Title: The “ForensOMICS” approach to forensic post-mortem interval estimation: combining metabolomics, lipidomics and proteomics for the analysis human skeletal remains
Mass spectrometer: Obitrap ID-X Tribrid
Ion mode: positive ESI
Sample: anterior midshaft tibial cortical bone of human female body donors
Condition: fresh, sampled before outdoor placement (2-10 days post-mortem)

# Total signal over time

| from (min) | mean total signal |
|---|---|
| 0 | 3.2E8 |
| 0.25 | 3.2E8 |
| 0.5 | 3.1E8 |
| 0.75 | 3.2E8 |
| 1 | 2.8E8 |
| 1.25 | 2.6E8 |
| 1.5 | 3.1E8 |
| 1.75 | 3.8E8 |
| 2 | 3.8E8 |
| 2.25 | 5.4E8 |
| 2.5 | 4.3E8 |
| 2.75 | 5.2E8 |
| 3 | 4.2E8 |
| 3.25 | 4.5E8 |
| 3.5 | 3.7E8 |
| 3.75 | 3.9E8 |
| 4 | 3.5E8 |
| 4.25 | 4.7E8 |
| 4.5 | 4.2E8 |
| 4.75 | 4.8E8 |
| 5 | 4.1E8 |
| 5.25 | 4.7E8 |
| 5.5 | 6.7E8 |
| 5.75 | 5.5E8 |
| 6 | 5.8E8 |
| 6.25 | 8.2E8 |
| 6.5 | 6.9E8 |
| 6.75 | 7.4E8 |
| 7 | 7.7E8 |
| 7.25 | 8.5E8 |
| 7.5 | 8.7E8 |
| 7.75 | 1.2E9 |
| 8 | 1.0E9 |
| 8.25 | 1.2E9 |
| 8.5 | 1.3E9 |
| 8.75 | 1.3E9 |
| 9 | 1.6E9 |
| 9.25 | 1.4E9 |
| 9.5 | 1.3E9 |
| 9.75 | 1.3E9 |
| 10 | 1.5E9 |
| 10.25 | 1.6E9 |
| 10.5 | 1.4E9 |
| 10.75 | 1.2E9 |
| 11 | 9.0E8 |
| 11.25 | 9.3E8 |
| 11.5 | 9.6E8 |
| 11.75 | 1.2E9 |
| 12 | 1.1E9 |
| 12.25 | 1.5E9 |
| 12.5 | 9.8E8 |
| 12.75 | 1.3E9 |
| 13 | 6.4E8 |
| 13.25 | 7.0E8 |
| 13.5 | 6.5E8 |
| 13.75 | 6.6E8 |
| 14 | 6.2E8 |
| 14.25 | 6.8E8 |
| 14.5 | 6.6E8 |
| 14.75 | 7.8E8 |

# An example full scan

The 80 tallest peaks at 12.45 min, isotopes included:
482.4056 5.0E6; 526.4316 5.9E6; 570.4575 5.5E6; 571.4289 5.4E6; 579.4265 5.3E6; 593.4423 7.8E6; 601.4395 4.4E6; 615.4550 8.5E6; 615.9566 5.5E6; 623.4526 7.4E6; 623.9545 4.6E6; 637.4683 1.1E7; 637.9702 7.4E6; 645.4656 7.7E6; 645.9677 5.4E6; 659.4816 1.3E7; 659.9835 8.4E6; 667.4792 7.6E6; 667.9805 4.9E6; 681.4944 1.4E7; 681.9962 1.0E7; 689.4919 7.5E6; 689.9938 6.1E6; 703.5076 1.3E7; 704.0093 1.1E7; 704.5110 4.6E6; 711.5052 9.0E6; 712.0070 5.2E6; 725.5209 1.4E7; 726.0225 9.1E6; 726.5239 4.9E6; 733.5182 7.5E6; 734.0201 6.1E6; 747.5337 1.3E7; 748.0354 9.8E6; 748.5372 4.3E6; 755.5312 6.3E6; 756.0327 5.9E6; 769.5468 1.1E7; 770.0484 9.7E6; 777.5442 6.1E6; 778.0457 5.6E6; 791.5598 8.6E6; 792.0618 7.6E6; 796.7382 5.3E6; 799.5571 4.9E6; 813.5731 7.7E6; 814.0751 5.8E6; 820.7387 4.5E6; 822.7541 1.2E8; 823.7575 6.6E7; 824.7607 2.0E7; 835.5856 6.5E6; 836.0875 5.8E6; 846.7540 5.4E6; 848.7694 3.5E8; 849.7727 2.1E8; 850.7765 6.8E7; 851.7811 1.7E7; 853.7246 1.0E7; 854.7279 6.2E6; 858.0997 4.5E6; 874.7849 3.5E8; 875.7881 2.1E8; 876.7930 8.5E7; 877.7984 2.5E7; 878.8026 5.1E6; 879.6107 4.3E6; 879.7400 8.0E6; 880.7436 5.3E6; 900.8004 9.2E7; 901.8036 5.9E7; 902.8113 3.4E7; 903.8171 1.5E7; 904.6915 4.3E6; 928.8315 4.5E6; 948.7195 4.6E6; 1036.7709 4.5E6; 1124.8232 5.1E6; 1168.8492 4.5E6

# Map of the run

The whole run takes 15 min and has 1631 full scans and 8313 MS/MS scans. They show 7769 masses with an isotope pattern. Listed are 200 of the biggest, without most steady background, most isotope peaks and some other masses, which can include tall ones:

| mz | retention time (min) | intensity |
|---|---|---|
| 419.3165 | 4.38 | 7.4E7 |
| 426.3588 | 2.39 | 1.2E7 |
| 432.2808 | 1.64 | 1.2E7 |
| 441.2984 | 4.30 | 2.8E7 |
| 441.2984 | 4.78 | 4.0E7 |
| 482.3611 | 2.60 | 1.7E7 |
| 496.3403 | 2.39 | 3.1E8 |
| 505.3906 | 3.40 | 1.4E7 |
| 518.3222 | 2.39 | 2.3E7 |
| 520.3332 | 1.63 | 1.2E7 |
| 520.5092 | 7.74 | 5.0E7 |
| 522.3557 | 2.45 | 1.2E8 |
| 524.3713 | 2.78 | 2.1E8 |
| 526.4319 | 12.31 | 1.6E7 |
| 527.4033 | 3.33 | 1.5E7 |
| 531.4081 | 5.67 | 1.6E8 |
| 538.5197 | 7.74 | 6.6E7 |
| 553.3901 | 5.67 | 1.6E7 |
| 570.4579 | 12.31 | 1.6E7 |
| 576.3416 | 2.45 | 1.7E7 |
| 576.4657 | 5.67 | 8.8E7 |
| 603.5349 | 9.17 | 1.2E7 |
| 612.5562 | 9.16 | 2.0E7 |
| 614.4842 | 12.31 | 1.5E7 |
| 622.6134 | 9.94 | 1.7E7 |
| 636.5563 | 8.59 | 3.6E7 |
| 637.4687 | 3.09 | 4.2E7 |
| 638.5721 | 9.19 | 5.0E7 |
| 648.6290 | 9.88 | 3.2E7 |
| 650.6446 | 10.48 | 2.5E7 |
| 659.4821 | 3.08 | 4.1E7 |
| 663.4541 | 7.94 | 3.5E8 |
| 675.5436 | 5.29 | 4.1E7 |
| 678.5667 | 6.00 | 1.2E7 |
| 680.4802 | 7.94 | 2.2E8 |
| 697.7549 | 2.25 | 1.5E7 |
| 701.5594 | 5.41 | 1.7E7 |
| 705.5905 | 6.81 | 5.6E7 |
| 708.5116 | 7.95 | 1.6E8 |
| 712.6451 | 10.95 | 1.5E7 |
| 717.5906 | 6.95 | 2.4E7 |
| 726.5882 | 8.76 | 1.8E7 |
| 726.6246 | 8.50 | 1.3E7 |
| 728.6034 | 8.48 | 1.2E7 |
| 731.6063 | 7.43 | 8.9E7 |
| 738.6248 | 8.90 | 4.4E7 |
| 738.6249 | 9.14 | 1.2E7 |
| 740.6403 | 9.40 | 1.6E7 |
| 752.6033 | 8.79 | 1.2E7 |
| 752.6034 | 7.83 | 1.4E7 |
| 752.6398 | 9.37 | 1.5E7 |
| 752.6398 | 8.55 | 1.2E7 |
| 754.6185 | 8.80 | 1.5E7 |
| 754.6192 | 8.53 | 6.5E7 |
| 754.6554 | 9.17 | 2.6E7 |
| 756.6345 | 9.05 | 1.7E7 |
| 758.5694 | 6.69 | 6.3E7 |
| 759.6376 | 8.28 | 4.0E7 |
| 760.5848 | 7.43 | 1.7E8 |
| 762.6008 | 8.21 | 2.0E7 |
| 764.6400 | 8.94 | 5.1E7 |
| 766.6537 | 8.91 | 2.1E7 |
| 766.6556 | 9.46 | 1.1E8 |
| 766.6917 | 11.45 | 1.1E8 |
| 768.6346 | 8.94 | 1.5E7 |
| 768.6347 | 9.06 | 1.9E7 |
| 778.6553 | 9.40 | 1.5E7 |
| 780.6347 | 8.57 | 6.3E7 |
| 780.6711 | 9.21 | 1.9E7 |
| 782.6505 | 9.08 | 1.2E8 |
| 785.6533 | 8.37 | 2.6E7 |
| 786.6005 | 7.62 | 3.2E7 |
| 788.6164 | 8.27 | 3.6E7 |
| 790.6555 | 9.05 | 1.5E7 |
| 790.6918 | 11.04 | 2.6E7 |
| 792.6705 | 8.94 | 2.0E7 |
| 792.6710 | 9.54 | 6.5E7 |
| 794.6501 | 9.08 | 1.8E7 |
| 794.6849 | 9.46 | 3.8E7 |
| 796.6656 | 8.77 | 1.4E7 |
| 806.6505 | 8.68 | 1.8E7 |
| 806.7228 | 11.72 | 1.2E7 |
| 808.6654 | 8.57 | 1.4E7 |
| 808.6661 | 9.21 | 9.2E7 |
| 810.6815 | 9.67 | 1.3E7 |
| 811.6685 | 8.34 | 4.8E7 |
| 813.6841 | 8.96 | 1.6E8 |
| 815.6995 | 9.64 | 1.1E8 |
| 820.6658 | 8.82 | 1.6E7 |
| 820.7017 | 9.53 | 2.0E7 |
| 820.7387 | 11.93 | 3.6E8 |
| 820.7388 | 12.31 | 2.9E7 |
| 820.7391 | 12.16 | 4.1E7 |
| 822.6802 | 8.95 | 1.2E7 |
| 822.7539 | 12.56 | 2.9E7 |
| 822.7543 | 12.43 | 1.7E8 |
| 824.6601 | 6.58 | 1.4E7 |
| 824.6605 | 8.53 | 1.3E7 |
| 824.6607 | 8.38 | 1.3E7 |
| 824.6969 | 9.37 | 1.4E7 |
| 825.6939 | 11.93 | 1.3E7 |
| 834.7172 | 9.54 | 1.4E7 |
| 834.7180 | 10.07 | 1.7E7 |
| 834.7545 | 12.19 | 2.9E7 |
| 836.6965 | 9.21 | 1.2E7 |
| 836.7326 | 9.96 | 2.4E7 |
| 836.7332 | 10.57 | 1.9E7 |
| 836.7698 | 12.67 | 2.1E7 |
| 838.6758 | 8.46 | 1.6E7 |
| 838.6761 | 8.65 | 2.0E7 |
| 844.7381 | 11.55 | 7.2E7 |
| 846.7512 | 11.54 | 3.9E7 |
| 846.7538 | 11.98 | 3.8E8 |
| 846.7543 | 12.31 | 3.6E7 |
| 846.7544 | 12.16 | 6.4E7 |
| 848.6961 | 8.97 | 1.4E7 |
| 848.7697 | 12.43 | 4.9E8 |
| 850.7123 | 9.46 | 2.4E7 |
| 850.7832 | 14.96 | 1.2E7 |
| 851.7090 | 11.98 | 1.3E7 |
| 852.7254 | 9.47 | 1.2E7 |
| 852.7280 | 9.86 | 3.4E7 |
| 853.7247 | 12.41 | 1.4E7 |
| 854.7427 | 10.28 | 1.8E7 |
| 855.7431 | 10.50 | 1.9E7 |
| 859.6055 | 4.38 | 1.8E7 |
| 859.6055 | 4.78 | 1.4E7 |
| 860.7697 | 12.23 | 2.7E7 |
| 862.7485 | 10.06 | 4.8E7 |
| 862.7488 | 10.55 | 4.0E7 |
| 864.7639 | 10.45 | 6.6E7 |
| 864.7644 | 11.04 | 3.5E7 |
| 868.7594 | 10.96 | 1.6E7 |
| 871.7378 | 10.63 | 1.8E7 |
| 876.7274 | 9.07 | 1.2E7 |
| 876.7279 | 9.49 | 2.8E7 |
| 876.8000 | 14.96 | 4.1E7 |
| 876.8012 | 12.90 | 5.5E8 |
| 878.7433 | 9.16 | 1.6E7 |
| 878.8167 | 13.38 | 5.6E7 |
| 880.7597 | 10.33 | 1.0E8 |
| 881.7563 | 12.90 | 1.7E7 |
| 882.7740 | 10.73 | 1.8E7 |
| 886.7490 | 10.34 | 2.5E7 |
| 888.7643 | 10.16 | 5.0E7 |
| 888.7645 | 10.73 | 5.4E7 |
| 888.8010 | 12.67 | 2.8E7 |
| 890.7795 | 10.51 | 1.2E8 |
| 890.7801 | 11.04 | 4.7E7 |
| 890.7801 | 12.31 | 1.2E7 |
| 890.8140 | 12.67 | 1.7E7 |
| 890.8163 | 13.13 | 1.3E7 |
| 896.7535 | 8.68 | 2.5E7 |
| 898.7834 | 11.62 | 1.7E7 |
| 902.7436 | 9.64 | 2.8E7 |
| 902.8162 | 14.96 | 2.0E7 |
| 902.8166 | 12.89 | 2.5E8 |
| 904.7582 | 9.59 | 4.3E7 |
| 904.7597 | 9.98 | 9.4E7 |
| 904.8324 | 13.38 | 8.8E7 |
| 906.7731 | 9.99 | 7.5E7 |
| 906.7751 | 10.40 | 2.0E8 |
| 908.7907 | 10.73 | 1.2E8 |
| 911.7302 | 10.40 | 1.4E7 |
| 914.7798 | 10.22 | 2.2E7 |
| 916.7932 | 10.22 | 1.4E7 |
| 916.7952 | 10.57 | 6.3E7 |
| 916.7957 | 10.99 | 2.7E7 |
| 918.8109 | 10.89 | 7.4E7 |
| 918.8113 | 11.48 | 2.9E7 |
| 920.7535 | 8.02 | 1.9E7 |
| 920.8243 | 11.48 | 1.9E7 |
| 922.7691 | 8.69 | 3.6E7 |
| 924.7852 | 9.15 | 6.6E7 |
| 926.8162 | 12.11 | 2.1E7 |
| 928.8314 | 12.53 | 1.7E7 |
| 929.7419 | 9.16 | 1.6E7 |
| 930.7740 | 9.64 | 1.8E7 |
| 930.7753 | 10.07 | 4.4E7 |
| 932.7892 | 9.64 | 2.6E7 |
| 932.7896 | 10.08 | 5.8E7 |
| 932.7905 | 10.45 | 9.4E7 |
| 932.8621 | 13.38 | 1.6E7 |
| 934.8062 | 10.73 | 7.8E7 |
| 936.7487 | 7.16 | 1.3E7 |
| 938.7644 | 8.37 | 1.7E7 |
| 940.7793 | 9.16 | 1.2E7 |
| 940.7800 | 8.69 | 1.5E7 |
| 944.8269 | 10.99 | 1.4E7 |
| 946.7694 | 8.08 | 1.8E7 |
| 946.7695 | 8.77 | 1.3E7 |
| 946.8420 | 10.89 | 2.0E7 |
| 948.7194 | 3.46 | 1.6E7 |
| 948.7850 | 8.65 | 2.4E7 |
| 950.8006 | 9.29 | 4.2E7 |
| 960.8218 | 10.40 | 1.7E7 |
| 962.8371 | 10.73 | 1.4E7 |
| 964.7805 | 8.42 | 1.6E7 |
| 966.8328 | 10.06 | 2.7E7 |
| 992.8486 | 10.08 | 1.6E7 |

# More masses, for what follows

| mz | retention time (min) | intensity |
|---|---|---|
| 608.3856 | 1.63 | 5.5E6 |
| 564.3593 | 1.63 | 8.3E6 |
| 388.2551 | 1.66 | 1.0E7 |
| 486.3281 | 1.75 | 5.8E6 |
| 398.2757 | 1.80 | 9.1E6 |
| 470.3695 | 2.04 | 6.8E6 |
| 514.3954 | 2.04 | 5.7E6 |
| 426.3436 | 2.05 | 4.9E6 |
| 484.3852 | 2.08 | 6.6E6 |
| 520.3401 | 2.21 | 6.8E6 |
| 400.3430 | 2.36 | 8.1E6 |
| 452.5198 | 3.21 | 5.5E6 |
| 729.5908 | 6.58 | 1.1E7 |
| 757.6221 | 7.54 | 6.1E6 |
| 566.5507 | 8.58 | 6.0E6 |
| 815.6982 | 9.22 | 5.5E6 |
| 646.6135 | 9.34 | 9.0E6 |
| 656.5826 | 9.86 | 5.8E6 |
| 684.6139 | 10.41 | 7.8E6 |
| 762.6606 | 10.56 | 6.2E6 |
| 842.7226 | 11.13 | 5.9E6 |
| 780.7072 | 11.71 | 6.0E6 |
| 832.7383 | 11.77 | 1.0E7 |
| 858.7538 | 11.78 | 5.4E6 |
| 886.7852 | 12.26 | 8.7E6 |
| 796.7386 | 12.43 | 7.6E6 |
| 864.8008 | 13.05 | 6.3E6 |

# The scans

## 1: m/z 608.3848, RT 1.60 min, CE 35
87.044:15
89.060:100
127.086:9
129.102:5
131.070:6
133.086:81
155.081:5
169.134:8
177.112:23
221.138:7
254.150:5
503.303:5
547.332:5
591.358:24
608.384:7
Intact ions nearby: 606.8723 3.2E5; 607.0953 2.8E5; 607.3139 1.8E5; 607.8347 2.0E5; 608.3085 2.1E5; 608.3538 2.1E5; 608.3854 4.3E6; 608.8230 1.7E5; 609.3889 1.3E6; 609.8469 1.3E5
Formula C26H54O14, ion [M+NH4]+. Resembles HO-PEG13-OH (OCCOCCOCCOCCOCCOCCOCCOCCOCCOCCOCCOCCOCCO) but not peak for peak; possibly an isomer.
Peaks: 608.384 = C26H58NO14+ precursor; 221.138 = C10H21O5+; 177.112 = C8H17O4+; 89.060 = C4H9O2+; 87.044 = C4H7O2+

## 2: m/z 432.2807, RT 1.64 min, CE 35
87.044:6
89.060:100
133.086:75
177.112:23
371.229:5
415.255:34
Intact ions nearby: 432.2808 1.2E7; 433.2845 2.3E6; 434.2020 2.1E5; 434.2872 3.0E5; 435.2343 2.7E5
Tentatively Nonaethylene glycol, OCCOCCOCCOCCOCCOCCOCCOCCOCCO (C18H38O10, [M+NH4]+).
Peaks: 415.255 = C18H39O10+; 371.229 = C16H35O9+; 177.112 = C8H17O4+; 89.060 = C4H9O2+; 87.044 = C4H7O2+
Possible structures for C18H38O10 [M+NH4]+ (probability): Nonaethylene glycol, OCCOCCOCCOCCOCCOCCOCCOCCOCCO (0.61); none of these (0.39)

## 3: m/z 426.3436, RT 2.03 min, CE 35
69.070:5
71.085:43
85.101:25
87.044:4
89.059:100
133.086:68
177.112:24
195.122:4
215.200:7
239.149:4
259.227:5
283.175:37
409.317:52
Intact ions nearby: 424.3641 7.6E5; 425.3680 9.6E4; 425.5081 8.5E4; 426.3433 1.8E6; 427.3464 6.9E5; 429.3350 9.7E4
Tentatively CCCCCCCCCOCCOCCOCCOCCOCCOCCO (C21H44O7, [M+NH4]+).
Peaks: 409.317 = C21H45O7+; 283.175 = C12H27O7+; 239.149 = C10H23O6+; 215.200 = C13H27O2+; 195.122 = C8H19O5+; 177.112 = C8H17O4+; 89.059 = C4H9O2+; 87.044 = C4H7O2+; 85.101 = C6H13+; 71.085 = C5H11+; 69.070 = C5H9+
Possible structures for C21H44O7 [M+NH4]+ (probability): CCCCCCCCCOCCOCCOCCOCCOCCOCCO (0.64); none of these (0.36)

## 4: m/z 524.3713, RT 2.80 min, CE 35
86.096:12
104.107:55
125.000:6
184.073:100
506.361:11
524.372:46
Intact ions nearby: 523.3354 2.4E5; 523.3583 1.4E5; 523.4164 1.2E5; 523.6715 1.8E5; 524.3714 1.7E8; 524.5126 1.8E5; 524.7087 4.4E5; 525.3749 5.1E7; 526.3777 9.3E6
lysophosphatidylcholine; LPC 18:0; C26H54NO7P; [M+H]+.
Peaks: 524.372 = C26H55NO7P+ precursor; 506.361 = C26H53NO6P+; 184.073 = C5H15NO4P+; 125.000 = C2H6O4P+; 104.107 = C5H14NO+; 86.096 = C5H12N+

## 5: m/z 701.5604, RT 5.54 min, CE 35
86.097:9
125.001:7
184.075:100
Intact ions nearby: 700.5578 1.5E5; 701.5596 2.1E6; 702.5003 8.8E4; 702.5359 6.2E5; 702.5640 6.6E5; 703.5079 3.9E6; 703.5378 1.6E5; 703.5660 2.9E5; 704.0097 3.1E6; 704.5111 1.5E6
[M+H]+ of SM 34:2;O2, C39H77N2O6P.
Peaks: 184.075 = C12H10NO+; 86.097 = C5H12N+

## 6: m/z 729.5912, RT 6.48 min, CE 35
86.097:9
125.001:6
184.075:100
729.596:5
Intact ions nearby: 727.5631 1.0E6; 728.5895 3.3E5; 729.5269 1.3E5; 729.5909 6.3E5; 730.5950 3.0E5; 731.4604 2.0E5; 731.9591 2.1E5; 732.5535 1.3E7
[M+H]+ of SM 36:2;O2, C41H81N2O6P.
Peaks: 729.596 = C41H82N2O6P+ precursor; 184.075 = C12H10NO+; 86.097 = C5H12N+

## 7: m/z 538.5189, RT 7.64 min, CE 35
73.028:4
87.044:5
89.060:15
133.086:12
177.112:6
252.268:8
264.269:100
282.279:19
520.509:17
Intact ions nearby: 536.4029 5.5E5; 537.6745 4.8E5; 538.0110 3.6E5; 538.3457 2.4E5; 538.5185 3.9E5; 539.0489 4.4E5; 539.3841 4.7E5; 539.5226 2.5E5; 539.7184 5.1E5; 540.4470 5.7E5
[M+H]+ of C34H67NO3. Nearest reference: Cer 18:1;O2/16:0; the fit is partial.
Peaks: 520.509 = C34H66NO2+; 282.279 = C18H36NO+; 264.269 = C18H34N+; 252.268 = C17H34N+

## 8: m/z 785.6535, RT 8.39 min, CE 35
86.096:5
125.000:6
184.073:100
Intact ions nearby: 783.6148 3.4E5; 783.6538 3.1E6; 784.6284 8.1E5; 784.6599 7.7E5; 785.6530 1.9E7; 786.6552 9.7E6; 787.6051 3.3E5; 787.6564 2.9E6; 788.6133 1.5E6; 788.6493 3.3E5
[M+H]+ of SM 40:2;O2, C45H89N2O6P.
Peaks: 184.073 = C5H15NO4P+; 125.000 = C2H6O4P+; 86.096 = C5H12N+

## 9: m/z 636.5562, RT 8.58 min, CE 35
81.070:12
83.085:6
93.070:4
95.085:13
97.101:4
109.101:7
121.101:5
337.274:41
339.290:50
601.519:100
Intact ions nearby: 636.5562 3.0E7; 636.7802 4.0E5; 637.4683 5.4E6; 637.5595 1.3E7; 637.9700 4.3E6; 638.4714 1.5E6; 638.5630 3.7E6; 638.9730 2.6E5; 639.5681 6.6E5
The fragments point to diacylglycerol: DG 18:1_18:2, C39H70O5, [M+NH4]+.
Peaks: 601.519 = C39H69O4+; 339.290 = C21H39O3+; 337.274 = C21H37O3+; 121.101 = C9H13+; 109.101 = C8H13+; 97.101 = C7H13+; 95.085 = C7H11+; 93.070 = C7H9+; 83.085 = C6H11+; 81.070 = C6H9+

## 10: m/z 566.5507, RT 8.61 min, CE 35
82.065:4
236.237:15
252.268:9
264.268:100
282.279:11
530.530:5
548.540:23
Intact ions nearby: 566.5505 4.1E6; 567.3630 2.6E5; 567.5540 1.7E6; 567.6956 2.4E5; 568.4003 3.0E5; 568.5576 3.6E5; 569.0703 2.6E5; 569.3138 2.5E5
The fragments point to ceramide: Cer 18:1;O2/18:0, C36H71NO3, [M+H]+.
Peaks: 548.540 = C36H70NO2+; 530.530 = C36H68NO+; 282.279 = C18H36NO+; 264.268 = C18H34N+; 252.268 = C17H34N+; 236.237 = C16H30N+; 82.065 = C5H8N+

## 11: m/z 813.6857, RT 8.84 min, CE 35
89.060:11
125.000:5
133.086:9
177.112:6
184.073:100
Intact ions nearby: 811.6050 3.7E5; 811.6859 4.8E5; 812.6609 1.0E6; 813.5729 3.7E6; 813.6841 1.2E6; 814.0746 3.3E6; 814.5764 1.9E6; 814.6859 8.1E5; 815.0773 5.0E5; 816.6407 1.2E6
[M+H]+ of SM 42:2;O2, C47H93N2O6P.
Peaks: 184.073 = C5H15NO4P+; 125.000 = C2H6O4P+

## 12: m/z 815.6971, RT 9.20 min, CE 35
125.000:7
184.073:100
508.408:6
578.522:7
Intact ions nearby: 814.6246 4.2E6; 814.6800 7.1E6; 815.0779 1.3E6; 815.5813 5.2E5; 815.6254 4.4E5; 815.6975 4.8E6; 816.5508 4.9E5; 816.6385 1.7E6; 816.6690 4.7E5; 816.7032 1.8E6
Fragments are those of a sphingomyelin. Mass fits SM 42:1;O2, C47H95N2O6P, as [M+H]+. Only the total of carbons and double bonds is known.
Peaks: 184.073 = C5H15NO4P+; 125.000 = C2H6O4P+

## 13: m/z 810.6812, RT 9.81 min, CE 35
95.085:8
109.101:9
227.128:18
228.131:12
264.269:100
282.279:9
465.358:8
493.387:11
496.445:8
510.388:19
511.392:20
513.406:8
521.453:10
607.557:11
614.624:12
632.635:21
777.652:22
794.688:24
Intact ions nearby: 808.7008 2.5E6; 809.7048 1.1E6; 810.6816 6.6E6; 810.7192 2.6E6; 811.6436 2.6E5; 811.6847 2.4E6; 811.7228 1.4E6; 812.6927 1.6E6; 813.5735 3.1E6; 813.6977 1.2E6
HexCer 18:1;O2/24:1, C48H91NO8, [M+H]+; hexosylceramide by its class-specific fragments.
Peaks: 632.635 = C42H82NO2+; 614.624 = C42H80NO+; 521.453 = C33H61O4+; 493.387 = C30H53O5+; 465.358 = C28H49O5+; 282.279 = C18H36NO+; 264.269 = C18H34N+; 227.128 = C12H19O4+; 109.101 = C8H13+; 95.085 = C7H11+

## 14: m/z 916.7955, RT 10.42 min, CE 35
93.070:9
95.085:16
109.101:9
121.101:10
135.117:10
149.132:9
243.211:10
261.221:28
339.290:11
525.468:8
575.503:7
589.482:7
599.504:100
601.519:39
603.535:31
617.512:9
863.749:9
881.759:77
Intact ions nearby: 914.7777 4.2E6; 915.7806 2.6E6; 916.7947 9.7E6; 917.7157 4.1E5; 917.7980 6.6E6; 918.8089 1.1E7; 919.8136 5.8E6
Tentative: TG 54:4;O (C57H102O7, [M+NH4]+).
Peaks: 881.759 = C57H101O6+; 863.749 = C57H99O5+; 617.512 = C39H69O5+; 601.519 = C39H69O4+; 599.504 = C39H67O4+; 589.482 = C37H65O5+; 339.290 = C21H39O3+; 261.221 = C18H29O+; 243.211 = C18H27+; 149.132 = C11H17+; 135.117 = C10H15+

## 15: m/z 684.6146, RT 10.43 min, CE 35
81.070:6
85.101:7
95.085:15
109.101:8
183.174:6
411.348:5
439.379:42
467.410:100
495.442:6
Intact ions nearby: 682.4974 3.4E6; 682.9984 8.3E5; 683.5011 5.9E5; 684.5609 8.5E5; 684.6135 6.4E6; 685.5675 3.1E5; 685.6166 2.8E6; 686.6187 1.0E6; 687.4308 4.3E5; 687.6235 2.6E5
Lipid: TG 38:0 (C41H78O6, [M+NH4]+).
Peaks: 495.442 = C31H59O4+; 467.410 = C29H55O4+; 439.379 = C27H51O4+; 411.348 = C25H47O4+; 183.174 = C12H23O+; 109.101 = C8H13+; 95.085 = C7H11+; 85.101 = C6H13+; 81.070 = C6H9+

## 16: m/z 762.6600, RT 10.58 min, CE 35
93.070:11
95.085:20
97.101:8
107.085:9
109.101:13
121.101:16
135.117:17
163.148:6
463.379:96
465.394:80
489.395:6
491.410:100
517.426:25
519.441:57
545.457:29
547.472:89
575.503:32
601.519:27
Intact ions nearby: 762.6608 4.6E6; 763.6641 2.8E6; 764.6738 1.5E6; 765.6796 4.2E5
triacylglycerol; TG 44:3; C47H84O6; [M+NH4]+.
Peaks: 601.519 = C39H69O4+; 575.503 = C37H67O4+; 547.472 = C35H63O4+; 545.457 = C35H61O4+; 519.441 = C33H59O4+; 517.426 = C33H57O4+; 491.410 = C31H55O4+; 489.395 = C31H53O4+; 465.394 = C29H53O4+; 463.379 = C29H51O4+; 163.148 = C12H19+; 135.117 = C10H15+; 121.101 = C9H13+; 109.101 = C8H13+; 107.085 = C8H11+; 97.101 = C7H13+; 95.085 = C7H11+; 93.070 = C7H9+

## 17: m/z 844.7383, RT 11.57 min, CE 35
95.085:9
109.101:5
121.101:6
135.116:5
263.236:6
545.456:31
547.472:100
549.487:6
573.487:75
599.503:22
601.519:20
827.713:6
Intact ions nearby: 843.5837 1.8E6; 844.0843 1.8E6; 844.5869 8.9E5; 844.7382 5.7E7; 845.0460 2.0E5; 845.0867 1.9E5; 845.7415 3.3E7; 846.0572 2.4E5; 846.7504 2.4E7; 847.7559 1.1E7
Lipid: TG 50:4 (C53H94O6, [M+NH4]+). Sum composition; the individual chains are not resolved.
Peaks: 827.713 = C53H95O6+; 601.519 = C39H69O4+; 599.503 = C39H67O4+; 573.487 = C37H65O4+; 549.487 = C35H65O4+; 547.472 = C35H63O4+; 545.456 = C35H61O4+; 263.236 = C18H31O+; 135.116 = C10H15+; 121.101 = C9H13+; 109.101 = C8H13+; 95.085 = C7H11+

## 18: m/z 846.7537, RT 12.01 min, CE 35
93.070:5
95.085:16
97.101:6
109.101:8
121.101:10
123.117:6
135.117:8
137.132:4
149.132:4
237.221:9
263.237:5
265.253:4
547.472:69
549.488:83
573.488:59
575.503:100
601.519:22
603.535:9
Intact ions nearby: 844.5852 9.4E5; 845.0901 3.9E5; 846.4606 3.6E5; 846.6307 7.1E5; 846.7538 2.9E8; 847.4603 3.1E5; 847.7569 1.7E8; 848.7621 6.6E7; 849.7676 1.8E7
triacylglycerol; TG 50:3; C53H96O6; [M+NH4]+.
Peaks: 603.535 = C39H71O4+; 601.519 = C39H69O4+; 575.503 = C37H67O4+; 573.488 = C37H65O4+; 549.488 = C35H65O4+; 547.472 = C35H63O4+; 265.253 = C18H33O+; 263.237 = C18H31O+; 237.221 = C16H29O+; 149.132 = C11H17+; 137.132 = C10H17+; 135.117 = C10H15+; 123.117 = C9H15+; 121.101 = C9H13+; 109.101 = C8H13+; 97.101 = C7H13+; 95.085 = C7H11+; 93.070 = C7H9+

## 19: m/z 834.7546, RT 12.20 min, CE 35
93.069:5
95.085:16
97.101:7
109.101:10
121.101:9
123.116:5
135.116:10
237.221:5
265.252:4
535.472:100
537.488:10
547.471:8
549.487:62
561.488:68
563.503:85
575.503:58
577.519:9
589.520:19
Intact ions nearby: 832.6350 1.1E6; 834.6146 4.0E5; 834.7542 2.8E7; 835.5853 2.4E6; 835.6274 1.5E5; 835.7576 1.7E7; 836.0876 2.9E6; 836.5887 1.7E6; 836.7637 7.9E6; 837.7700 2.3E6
Lipid: TG 49:2 (C52H96O6, [M+NH4]+). Sum composition; the individual chains are not resolved.
Peaks: 589.520 = C38H69O4+; 577.519 = C37H69O4+; 575.503 = C37H67O4+; 563.503 = C36H67O4+; 561.488 = C36H65O4+; 549.487 = C35H65O4+; 547.471 = C35H63O4+; 537.488 = C34H65O4+; 535.472 = C34H63O4+; 265.252 = C18H33O+; 237.221 = C16H29O+; 135.116 = C10H15+; 123.116 = C9H15+; 121.101 = C9H13+; 109.101 = C8H13+; 97.101 = C7H13+; 95.085 = C7H11+; 93.069 = C7H9+

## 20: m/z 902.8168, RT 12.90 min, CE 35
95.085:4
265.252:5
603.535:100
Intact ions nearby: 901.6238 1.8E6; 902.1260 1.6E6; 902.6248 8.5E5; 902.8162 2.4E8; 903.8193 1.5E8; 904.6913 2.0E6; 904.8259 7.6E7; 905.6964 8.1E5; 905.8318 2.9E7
Lipid: TG 54:3 (C57H104O6, [M+NH4]+).
Peaks: 603.535 = C39H71O4+; 265.252 = C18H33O+; 95.085 = C7H11+

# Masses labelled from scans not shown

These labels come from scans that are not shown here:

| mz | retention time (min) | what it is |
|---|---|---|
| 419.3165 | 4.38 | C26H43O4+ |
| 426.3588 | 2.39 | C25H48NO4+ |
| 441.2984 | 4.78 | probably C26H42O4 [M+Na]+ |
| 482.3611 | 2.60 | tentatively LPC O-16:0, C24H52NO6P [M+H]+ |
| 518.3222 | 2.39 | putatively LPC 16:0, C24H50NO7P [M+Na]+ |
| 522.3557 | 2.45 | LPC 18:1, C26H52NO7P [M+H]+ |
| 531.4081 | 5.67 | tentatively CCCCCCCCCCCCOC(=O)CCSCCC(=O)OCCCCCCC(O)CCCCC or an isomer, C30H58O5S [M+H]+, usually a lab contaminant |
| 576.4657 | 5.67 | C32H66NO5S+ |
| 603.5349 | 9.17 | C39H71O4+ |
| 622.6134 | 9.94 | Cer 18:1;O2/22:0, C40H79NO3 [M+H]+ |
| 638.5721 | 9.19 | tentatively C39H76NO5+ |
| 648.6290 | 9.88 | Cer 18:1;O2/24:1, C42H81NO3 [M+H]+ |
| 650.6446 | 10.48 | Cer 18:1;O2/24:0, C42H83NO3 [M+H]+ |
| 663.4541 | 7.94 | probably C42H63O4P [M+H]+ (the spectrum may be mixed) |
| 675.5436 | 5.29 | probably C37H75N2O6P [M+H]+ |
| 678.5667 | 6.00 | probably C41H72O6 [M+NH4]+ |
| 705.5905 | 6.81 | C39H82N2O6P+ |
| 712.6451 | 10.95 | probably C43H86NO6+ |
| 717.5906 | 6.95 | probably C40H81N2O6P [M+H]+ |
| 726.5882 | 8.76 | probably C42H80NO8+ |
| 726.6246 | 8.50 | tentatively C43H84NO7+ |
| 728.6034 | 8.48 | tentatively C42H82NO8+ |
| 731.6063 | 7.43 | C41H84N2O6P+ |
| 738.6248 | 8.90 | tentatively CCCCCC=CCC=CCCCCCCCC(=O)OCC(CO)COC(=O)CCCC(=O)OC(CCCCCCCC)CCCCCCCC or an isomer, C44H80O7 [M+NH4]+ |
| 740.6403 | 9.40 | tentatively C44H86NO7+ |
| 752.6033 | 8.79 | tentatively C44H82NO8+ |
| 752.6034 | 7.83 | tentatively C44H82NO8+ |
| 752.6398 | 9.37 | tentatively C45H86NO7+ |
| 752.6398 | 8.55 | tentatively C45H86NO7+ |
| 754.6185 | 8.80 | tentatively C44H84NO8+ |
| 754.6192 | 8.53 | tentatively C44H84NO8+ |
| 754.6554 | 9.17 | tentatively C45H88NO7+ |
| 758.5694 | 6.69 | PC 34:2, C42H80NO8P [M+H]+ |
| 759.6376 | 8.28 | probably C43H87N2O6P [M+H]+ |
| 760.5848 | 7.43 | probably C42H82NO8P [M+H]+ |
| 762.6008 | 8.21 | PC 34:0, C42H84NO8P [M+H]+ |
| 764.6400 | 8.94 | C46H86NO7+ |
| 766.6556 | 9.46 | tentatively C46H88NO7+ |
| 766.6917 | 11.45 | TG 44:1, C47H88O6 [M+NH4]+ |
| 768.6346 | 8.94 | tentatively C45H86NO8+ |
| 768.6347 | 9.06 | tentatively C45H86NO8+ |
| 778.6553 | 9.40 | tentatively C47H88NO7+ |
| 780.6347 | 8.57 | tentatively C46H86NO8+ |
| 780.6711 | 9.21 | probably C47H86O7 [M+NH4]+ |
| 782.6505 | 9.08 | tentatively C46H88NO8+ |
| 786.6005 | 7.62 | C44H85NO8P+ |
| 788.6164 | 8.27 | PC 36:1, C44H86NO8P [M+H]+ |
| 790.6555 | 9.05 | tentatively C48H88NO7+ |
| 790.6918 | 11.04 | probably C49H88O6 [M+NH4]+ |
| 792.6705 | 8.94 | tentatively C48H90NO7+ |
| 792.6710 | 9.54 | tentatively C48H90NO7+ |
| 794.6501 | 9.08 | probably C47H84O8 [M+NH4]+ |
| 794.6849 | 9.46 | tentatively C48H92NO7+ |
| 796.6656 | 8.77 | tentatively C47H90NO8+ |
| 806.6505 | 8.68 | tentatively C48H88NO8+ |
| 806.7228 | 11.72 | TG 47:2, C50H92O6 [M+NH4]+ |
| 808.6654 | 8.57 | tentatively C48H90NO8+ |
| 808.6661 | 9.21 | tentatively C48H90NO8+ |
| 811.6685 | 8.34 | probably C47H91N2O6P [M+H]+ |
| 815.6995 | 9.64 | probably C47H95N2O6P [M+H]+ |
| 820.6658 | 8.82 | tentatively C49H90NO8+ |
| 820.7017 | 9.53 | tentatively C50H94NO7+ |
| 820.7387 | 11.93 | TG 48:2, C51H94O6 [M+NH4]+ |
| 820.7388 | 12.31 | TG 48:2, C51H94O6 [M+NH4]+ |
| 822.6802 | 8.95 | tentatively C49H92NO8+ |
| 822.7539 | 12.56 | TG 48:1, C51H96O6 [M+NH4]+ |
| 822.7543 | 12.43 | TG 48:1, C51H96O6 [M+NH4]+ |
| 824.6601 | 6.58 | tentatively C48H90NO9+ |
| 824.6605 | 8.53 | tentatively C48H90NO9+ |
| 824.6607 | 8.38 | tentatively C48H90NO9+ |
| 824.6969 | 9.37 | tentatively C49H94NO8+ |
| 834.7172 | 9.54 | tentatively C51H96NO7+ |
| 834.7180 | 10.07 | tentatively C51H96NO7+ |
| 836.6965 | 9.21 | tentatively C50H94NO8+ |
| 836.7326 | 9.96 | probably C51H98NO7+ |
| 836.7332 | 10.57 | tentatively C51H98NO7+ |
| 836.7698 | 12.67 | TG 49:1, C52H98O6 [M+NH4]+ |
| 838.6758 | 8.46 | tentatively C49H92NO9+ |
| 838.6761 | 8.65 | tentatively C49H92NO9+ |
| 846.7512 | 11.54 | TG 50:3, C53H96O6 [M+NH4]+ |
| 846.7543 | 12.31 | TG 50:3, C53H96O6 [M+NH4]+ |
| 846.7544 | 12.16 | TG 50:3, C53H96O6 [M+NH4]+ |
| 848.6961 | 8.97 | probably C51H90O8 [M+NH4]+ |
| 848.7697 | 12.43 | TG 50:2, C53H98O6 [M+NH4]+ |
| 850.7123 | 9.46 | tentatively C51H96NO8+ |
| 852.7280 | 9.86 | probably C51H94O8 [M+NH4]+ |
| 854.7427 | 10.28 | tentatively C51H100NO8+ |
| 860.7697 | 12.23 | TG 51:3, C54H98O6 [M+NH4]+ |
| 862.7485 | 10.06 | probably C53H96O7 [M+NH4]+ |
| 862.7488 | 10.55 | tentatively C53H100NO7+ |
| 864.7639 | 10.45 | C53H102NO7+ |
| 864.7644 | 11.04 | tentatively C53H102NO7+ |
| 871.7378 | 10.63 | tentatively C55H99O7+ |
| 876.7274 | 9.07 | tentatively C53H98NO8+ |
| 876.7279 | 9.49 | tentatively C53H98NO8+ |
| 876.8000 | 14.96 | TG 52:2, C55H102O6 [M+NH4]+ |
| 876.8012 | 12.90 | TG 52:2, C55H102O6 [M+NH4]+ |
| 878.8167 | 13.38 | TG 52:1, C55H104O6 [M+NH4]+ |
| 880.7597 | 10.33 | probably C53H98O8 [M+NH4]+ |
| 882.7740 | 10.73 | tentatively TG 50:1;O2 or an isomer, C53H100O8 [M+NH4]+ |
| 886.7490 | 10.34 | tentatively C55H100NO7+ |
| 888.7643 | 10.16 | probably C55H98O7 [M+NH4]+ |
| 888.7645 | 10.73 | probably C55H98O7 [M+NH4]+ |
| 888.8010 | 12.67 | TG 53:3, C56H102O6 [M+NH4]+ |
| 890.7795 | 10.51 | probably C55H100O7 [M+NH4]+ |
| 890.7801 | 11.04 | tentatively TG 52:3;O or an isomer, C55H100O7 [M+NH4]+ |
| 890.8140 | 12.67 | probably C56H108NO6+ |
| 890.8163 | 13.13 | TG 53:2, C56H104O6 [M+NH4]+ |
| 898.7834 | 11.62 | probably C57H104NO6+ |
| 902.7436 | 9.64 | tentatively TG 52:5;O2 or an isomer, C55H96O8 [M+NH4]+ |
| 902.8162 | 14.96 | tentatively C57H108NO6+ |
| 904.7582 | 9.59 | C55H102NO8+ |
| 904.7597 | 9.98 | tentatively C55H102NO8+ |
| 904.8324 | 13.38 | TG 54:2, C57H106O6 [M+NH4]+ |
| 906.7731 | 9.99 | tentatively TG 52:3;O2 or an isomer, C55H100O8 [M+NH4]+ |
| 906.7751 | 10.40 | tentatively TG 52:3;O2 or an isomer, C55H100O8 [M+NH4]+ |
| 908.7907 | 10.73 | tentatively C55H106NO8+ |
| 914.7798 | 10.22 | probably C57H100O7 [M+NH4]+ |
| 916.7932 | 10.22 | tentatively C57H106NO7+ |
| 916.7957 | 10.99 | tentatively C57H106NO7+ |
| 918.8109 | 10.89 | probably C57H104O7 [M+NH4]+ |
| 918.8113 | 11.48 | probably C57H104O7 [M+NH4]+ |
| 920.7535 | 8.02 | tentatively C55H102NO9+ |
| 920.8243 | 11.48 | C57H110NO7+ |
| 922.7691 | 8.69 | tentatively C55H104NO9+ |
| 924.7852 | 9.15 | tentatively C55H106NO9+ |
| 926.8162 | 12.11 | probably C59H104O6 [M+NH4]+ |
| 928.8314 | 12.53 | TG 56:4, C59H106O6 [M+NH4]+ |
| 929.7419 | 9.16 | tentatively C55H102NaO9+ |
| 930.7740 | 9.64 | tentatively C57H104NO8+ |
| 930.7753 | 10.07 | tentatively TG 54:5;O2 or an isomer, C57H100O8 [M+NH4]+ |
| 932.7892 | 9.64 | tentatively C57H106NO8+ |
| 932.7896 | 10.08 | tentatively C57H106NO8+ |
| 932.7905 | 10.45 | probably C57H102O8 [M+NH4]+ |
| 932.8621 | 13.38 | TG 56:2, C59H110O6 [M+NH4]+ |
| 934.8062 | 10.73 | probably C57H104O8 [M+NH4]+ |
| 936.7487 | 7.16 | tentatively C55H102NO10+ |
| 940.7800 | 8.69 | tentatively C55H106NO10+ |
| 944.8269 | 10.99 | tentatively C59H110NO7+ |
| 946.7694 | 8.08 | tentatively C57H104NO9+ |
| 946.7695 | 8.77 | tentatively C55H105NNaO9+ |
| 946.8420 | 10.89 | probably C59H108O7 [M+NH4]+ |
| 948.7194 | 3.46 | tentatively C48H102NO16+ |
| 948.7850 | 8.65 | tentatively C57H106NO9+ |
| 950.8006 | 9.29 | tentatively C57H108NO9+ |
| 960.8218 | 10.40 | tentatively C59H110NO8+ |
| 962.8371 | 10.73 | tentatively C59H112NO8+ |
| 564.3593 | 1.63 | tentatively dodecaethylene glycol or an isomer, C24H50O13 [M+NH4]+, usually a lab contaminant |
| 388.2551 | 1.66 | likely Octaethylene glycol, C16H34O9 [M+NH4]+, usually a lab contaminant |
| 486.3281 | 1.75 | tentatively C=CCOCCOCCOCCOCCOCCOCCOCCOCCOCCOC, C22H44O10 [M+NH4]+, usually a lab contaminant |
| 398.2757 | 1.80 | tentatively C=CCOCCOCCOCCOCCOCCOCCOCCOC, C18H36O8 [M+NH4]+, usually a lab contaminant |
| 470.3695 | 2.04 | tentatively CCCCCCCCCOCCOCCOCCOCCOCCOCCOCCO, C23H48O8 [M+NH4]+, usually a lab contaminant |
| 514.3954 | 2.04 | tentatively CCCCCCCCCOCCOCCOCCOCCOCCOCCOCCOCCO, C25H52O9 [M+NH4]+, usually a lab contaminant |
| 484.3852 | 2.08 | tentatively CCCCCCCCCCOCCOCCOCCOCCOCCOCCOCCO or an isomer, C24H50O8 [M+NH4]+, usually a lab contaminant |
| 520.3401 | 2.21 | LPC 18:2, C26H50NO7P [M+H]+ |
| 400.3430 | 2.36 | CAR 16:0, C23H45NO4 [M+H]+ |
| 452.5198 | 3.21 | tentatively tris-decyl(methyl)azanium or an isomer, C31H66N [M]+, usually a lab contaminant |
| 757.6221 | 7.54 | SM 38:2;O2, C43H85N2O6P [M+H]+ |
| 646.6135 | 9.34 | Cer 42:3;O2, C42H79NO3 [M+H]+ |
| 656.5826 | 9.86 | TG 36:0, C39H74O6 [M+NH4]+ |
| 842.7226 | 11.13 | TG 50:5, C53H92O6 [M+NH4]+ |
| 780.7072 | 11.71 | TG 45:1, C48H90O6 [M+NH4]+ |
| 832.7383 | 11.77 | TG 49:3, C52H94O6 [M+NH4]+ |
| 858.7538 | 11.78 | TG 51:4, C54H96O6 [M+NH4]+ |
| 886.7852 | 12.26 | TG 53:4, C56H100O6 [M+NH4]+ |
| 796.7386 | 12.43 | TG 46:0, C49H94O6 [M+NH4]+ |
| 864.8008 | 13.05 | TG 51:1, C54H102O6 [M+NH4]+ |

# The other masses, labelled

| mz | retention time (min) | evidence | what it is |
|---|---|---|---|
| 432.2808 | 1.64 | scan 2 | tentatively Nonaethylene glycol, C18H38O10 [M+NH4]+, usually a lab contaminant |
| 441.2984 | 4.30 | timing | probably [M+Na]+ of the molecule that gives 419.3165 (C26H42O4) |
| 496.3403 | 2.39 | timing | probably [M+H]+ of the molecule that gives 518.3222 (putatively LPC 16:0) |
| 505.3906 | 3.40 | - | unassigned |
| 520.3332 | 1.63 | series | likely an ethoxylated polymer, in a series 44.026 Da apart in neutral mass |
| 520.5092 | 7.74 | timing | probably [M+H-H2O]+ of the molecule that gives 538.5197 (tentatively Cer 18:1;O2/16:0 or an isomer) |
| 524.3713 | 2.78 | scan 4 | LPC 18:0, C26H54NO7P [M+H]+ |
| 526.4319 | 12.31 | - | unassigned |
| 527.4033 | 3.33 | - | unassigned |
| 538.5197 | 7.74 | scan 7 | tentatively Cer 18:1;O2/16:0 or an isomer, C34H67NO3 [M+H]+ |
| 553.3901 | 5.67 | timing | probably [M+Na]+ of the molecule that gives 531.4081 (tentatively CCCCCCCCCCCCOC(=O)CCSCCC(=O)OCCCCCCC(O)CCCCC or an isomer), usually a lab contaminant |
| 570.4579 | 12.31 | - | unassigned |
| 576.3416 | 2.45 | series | likely an ethoxylated polymer, in a series 44.026 Da apart in neutral mass |
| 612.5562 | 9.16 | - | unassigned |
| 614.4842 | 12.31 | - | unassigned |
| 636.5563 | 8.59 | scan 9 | DG 18:1_18:2, C39H70O5 [M+NH4]+ |
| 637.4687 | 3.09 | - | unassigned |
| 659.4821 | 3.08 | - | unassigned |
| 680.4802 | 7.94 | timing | probably [M+NH4]+ of the molecule that gives 663.4541 (C42H63O4P) |
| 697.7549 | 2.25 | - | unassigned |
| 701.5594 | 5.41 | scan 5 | SM 34:2;O2, C39H77N2O6P [M+H]+ |
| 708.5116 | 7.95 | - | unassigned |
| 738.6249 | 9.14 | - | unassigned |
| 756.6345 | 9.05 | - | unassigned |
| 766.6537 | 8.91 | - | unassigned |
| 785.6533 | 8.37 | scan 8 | SM 40:2;O2, C45H89N2O6P [M+H]+ |
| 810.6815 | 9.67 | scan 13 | HexCer 18:1;O2/24:1, C48H91NO8 [M+H]+ |
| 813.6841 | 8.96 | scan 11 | SM 42:2;O2, C47H93N2O6P [M+H]+ |
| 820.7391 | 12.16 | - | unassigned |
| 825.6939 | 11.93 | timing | probably [M+Na]+ of the molecule that gives 820.7387 (TG 48:2) |
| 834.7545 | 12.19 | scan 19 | TG 49:2, C52H96O6 [M+NH4]+ |
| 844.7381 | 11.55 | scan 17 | TG 50:4, C53H94O6 [M+NH4]+ |
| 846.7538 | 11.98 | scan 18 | TG 50:3, C53H96O6 [M+NH4]+ |
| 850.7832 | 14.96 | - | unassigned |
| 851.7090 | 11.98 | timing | probably [M+Na]+ of the molecule that gives 846.7538 (TG 50:3) |
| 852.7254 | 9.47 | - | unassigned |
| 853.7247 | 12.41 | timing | probably [M+Na]+ of the molecule that gives 848.7697 (TG 50:2) |
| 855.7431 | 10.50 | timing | probably [M+H-H2O]+ of the molecule that gives 890.7795 (C55H100O7) |
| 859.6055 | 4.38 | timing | probably [2M+Na]+ of the molecule that gives 419.3165 (C26H42O4) |
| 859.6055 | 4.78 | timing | probably [2M+Na]+ of the molecule that gives 441.2984 (C26H42O4) |
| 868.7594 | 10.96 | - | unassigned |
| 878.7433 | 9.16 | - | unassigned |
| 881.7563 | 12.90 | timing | probably [M+Na]+ of the molecule that gives 876.8012 (TG 52:2) |
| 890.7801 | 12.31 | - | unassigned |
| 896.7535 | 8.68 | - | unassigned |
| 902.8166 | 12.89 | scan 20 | TG 54:3, C57H104O6 [M+NH4]+ |
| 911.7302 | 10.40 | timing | probably [M+Na]+ of the molecule that gives 906.7751 (tentatively TG 52:3;O2 or an isomer) |
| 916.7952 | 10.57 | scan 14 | tentatively TG 54:4;O or an isomer, C57H102O7 [M+NH4]+ |
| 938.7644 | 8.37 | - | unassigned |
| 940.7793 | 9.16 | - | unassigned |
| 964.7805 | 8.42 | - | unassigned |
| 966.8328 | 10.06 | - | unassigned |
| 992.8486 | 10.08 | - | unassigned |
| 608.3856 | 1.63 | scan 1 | tentatively HO-PEG13-OH or an isomer, C26H54O14 [M+NH4]+, usually a lab contaminant |
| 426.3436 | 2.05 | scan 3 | tentatively CCCCCCCCCOCCOCCOCCOCCOCCOCCO, C21H44O7 [M+NH4]+, usually a lab contaminant |
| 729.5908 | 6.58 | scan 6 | SM 36:2;O2, C41H81N2O6P [M+H]+ |
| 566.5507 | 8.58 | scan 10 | Cer 18:1;O2/18:0, C36H71NO3 [M+H]+ |
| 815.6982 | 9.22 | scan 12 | SM 42:1;O2, C47H95N2O6P [M+H]+ |
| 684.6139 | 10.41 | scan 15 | TG 38:0, C41H78O6 [M+NH4]+ |
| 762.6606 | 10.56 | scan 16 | TG 44:3, C47H84O6 [M+NH4]+ |

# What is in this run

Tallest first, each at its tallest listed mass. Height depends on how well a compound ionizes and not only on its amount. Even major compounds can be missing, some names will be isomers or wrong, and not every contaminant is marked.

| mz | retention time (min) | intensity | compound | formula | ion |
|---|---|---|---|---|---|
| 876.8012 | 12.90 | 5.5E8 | TG 52:2 | C55H102O6 | [M+NH4]+ |
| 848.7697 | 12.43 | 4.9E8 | TG 50:2 | C53H98O6 | [M+NH4]+ |
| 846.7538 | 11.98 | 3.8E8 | TG 50:3 | C53H96O6 | [M+NH4]+ |
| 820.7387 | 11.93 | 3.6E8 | TG 48:2 | C51H94O6 | [M+NH4]+ |
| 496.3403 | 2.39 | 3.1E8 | putatively LPC 16:0 | C24H50NO7P | probably [M+H]+ |
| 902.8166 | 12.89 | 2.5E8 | TG 54:3 | C57H104O6 | [M+NH4]+ |
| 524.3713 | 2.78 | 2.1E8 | LPC 18:0 | C26H54NO7P | [M+H]+ |
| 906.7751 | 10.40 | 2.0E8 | tentatively TG 52:3;O2 or an isomer | C55H100O8 | [M+NH4]+ |
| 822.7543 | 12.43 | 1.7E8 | TG 48:1 | C51H96O6 | [M+NH4]+ |
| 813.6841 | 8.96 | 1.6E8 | SM 42:2;O2 | C47H93N2O6P | [M+H]+ |
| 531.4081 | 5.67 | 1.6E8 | tentatively CCCCCCCCCCCCOC(=O)CCSCCC(=O)OCCCCCCC(O)CCCCC or an isomer, usually a lab contaminant | C30H58O5S | [M+H]+ |
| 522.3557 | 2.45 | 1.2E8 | LPC 18:1 | C26H52NO7P | [M+H]+ |
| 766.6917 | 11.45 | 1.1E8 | TG 44:1 | C47H88O6 | [M+NH4]+ |
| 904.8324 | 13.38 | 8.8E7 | TG 54:2 | C57H106O6 | [M+NH4]+ |
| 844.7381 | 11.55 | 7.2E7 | TG 50:4 | C53H94O6 | [M+NH4]+ |
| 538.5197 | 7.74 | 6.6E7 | tentatively Cer 18:1;O2/16:0 or an isomer | C34H67NO3 | [M+H]+ |
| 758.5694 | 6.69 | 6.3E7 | PC 34:2 | C42H80NO8P | [M+H]+ |
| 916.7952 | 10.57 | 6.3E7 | tentatively TG 54:4;O or an isomer | C57H102O7 | [M+NH4]+ |
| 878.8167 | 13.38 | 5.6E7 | TG 52:1 | C55H104O6 | [M+NH4]+ |
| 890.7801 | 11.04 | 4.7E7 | tentatively TG 52:3;O or an isomer | C55H100O7 | [M+NH4]+ |
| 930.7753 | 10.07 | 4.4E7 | tentatively TG 54:5;O2 or an isomer | C57H100O8 | [M+NH4]+ |
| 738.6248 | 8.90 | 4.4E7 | tentatively CCCCCC=CCC=CCCCCCCCC(=O)OCC(CO)COC(=O)CCCC(=O)OC(CCCCCCCC)CCCCCCCC or an isomer | C44H80O7 | [M+NH4]+ |
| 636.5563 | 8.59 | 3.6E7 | DG 18:1_18:2 | C39H70O5 | [M+NH4]+ |
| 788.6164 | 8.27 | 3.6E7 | PC 36:1 | C44H86NO8P | [M+H]+ |
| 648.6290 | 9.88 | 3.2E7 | Cer 18:1;O2/24:1 | C42H81NO3 | [M+H]+ |
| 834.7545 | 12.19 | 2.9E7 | TG 49:2 | C52H96O6 | [M+NH4]+ |
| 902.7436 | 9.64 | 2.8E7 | tentatively TG 52:5;O2 or an isomer | C55H96O8 | [M+NH4]+ |
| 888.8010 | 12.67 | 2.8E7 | TG 53:3 | C56H102O6 | [M+NH4]+ |
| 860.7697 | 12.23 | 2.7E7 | TG 51:3 | C54H98O6 | [M+NH4]+ |
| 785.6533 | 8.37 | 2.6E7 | SM 40:2;O2 | C45H89N2O6P | [M+H]+ |
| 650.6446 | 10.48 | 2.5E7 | Cer 18:1;O2/24:0 | C42H83NO3 | [M+H]+ |
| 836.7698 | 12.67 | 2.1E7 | TG 49:1 | C52H98O6 | [M+NH4]+ |
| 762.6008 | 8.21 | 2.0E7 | PC 34:0 | C42H84NO8P | [M+H]+ |
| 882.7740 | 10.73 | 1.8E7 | tentatively TG 50:1;O2 or an isomer | C53H100O8 | [M+NH4]+ |
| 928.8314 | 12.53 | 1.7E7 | TG 56:4 | C59H106O6 | [M+NH4]+ |
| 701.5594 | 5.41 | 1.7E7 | SM 34:2;O2 | C39H77N2O6P | [M+H]+ |
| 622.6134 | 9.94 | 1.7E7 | Cer 18:1;O2/22:0 | C40H79NO3 | [M+H]+ |
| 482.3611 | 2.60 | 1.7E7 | tentatively LPC O-16:0 | C24H52NO6P | [M+H]+ |
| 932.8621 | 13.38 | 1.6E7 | TG 56:2 | C59H110O6 | [M+NH4]+ |
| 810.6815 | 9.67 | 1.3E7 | HexCer 18:1;O2/24:1 | C48H91NO8 | [M+H]+ |
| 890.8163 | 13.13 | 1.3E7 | TG 53:2 | C56H104O6 | [M+NH4]+ |
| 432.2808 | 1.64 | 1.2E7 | tentatively Nonaethylene glycol, usually a lab contaminant | C18H38O10 | [M+NH4]+ |
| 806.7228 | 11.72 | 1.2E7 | TG 47:2 | C50H92O6 | [M+NH4]+ |
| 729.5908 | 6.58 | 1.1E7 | SM 36:2;O2 | C41H81N2O6P | [M+H]+ |
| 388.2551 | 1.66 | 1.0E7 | likely Octaethylene glycol, usually a lab contaminant | C16H34O9 | [M+NH4]+ |
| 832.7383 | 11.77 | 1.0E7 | TG 49:3 | C52H94O6 | [M+NH4]+ |
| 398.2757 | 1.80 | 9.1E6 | tentatively C=CCOCCOCCOCCOCCOCCOCCOCCOC, usually a lab contaminant | C18H36O8 | [M+NH4]+ |
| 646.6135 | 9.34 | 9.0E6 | Cer 42:3;O2 | C42H79NO3 | [M+H]+ |
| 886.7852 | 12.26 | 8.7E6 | TG 53:4 | C56H100O6 | [M+NH4]+ |
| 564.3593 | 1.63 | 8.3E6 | tentatively dodecaethylene glycol or an isomer, usually a lab contaminant | C24H50O13 | [M+NH4]+ |
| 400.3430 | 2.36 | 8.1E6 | CAR 16:0 | C23H45NO4 | [M+H]+ |
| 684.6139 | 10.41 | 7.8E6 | TG 38:0 | C41H78O6 | [M+NH4]+ |
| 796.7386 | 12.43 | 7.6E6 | TG 46:0 | C49H94O6 | [M+NH4]+ |
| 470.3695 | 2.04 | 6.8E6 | tentatively CCCCCCCCCOCCOCCOCCOCCOCCOCCOCCO, usually a lab contaminant | C23H48O8 | [M+NH4]+ |
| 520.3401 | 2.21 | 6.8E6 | LPC 18:2 | C26H50NO7P | [M+H]+ |
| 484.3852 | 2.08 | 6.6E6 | tentatively CCCCCCCCCCOCCOCCOCCOCCOCCOCCOCCO or an isomer, usually a lab contaminant | C24H50O8 | [M+NH4]+ |
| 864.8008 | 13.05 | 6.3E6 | TG 51:1 | C54H102O6 | [M+NH4]+ |
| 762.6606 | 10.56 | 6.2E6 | TG 44:3 | C47H84O6 | [M+NH4]+ |
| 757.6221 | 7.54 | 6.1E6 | SM 38:2;O2 | C43H85N2O6P | [M+H]+ |
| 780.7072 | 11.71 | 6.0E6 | TG 45:1 | C48H90O6 | [M+NH4]+ |
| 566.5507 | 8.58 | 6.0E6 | Cer 18:1;O2/18:0 | C36H71NO3 | [M+H]+ |
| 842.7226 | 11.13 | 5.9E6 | TG 50:5 | C53H92O6 | [M+NH4]+ |
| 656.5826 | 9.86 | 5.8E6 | TG 36:0 | C39H74O6 | [M+NH4]+ |
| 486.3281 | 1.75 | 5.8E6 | tentatively C=CCOCCOCCOCCOCCOCCOCCOCCOCCOCCOC, usually a lab contaminant | C22H44O10 | [M+NH4]+ |
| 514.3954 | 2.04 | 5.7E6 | tentatively CCCCCCCCCOCCOCCOCCOCCOCCOCCOCCOCCO, usually a lab contaminant | C25H52O9 | [M+NH4]+ |
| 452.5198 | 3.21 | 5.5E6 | tentatively tris-decyl(methyl)azanium or an isomer, usually a lab contaminant | C31H66N | [M]+ |
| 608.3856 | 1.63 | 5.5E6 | tentatively HO-PEG13-OH or an isomer, usually a lab contaminant | C26H54O14 | [M+NH4]+ |
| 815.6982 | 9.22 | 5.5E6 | SM 42:1;O2 | C47H95N2O6P | [M+H]+ |
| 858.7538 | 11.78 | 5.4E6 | TG 51:4 | C54H96O6 | [M+NH4]+ |
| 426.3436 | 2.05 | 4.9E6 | tentatively CCCCCCCCCOCCOCCOCCOCCOCCOCCO, usually a lab contaminant | C21H44O7 | [M+NH4]+ |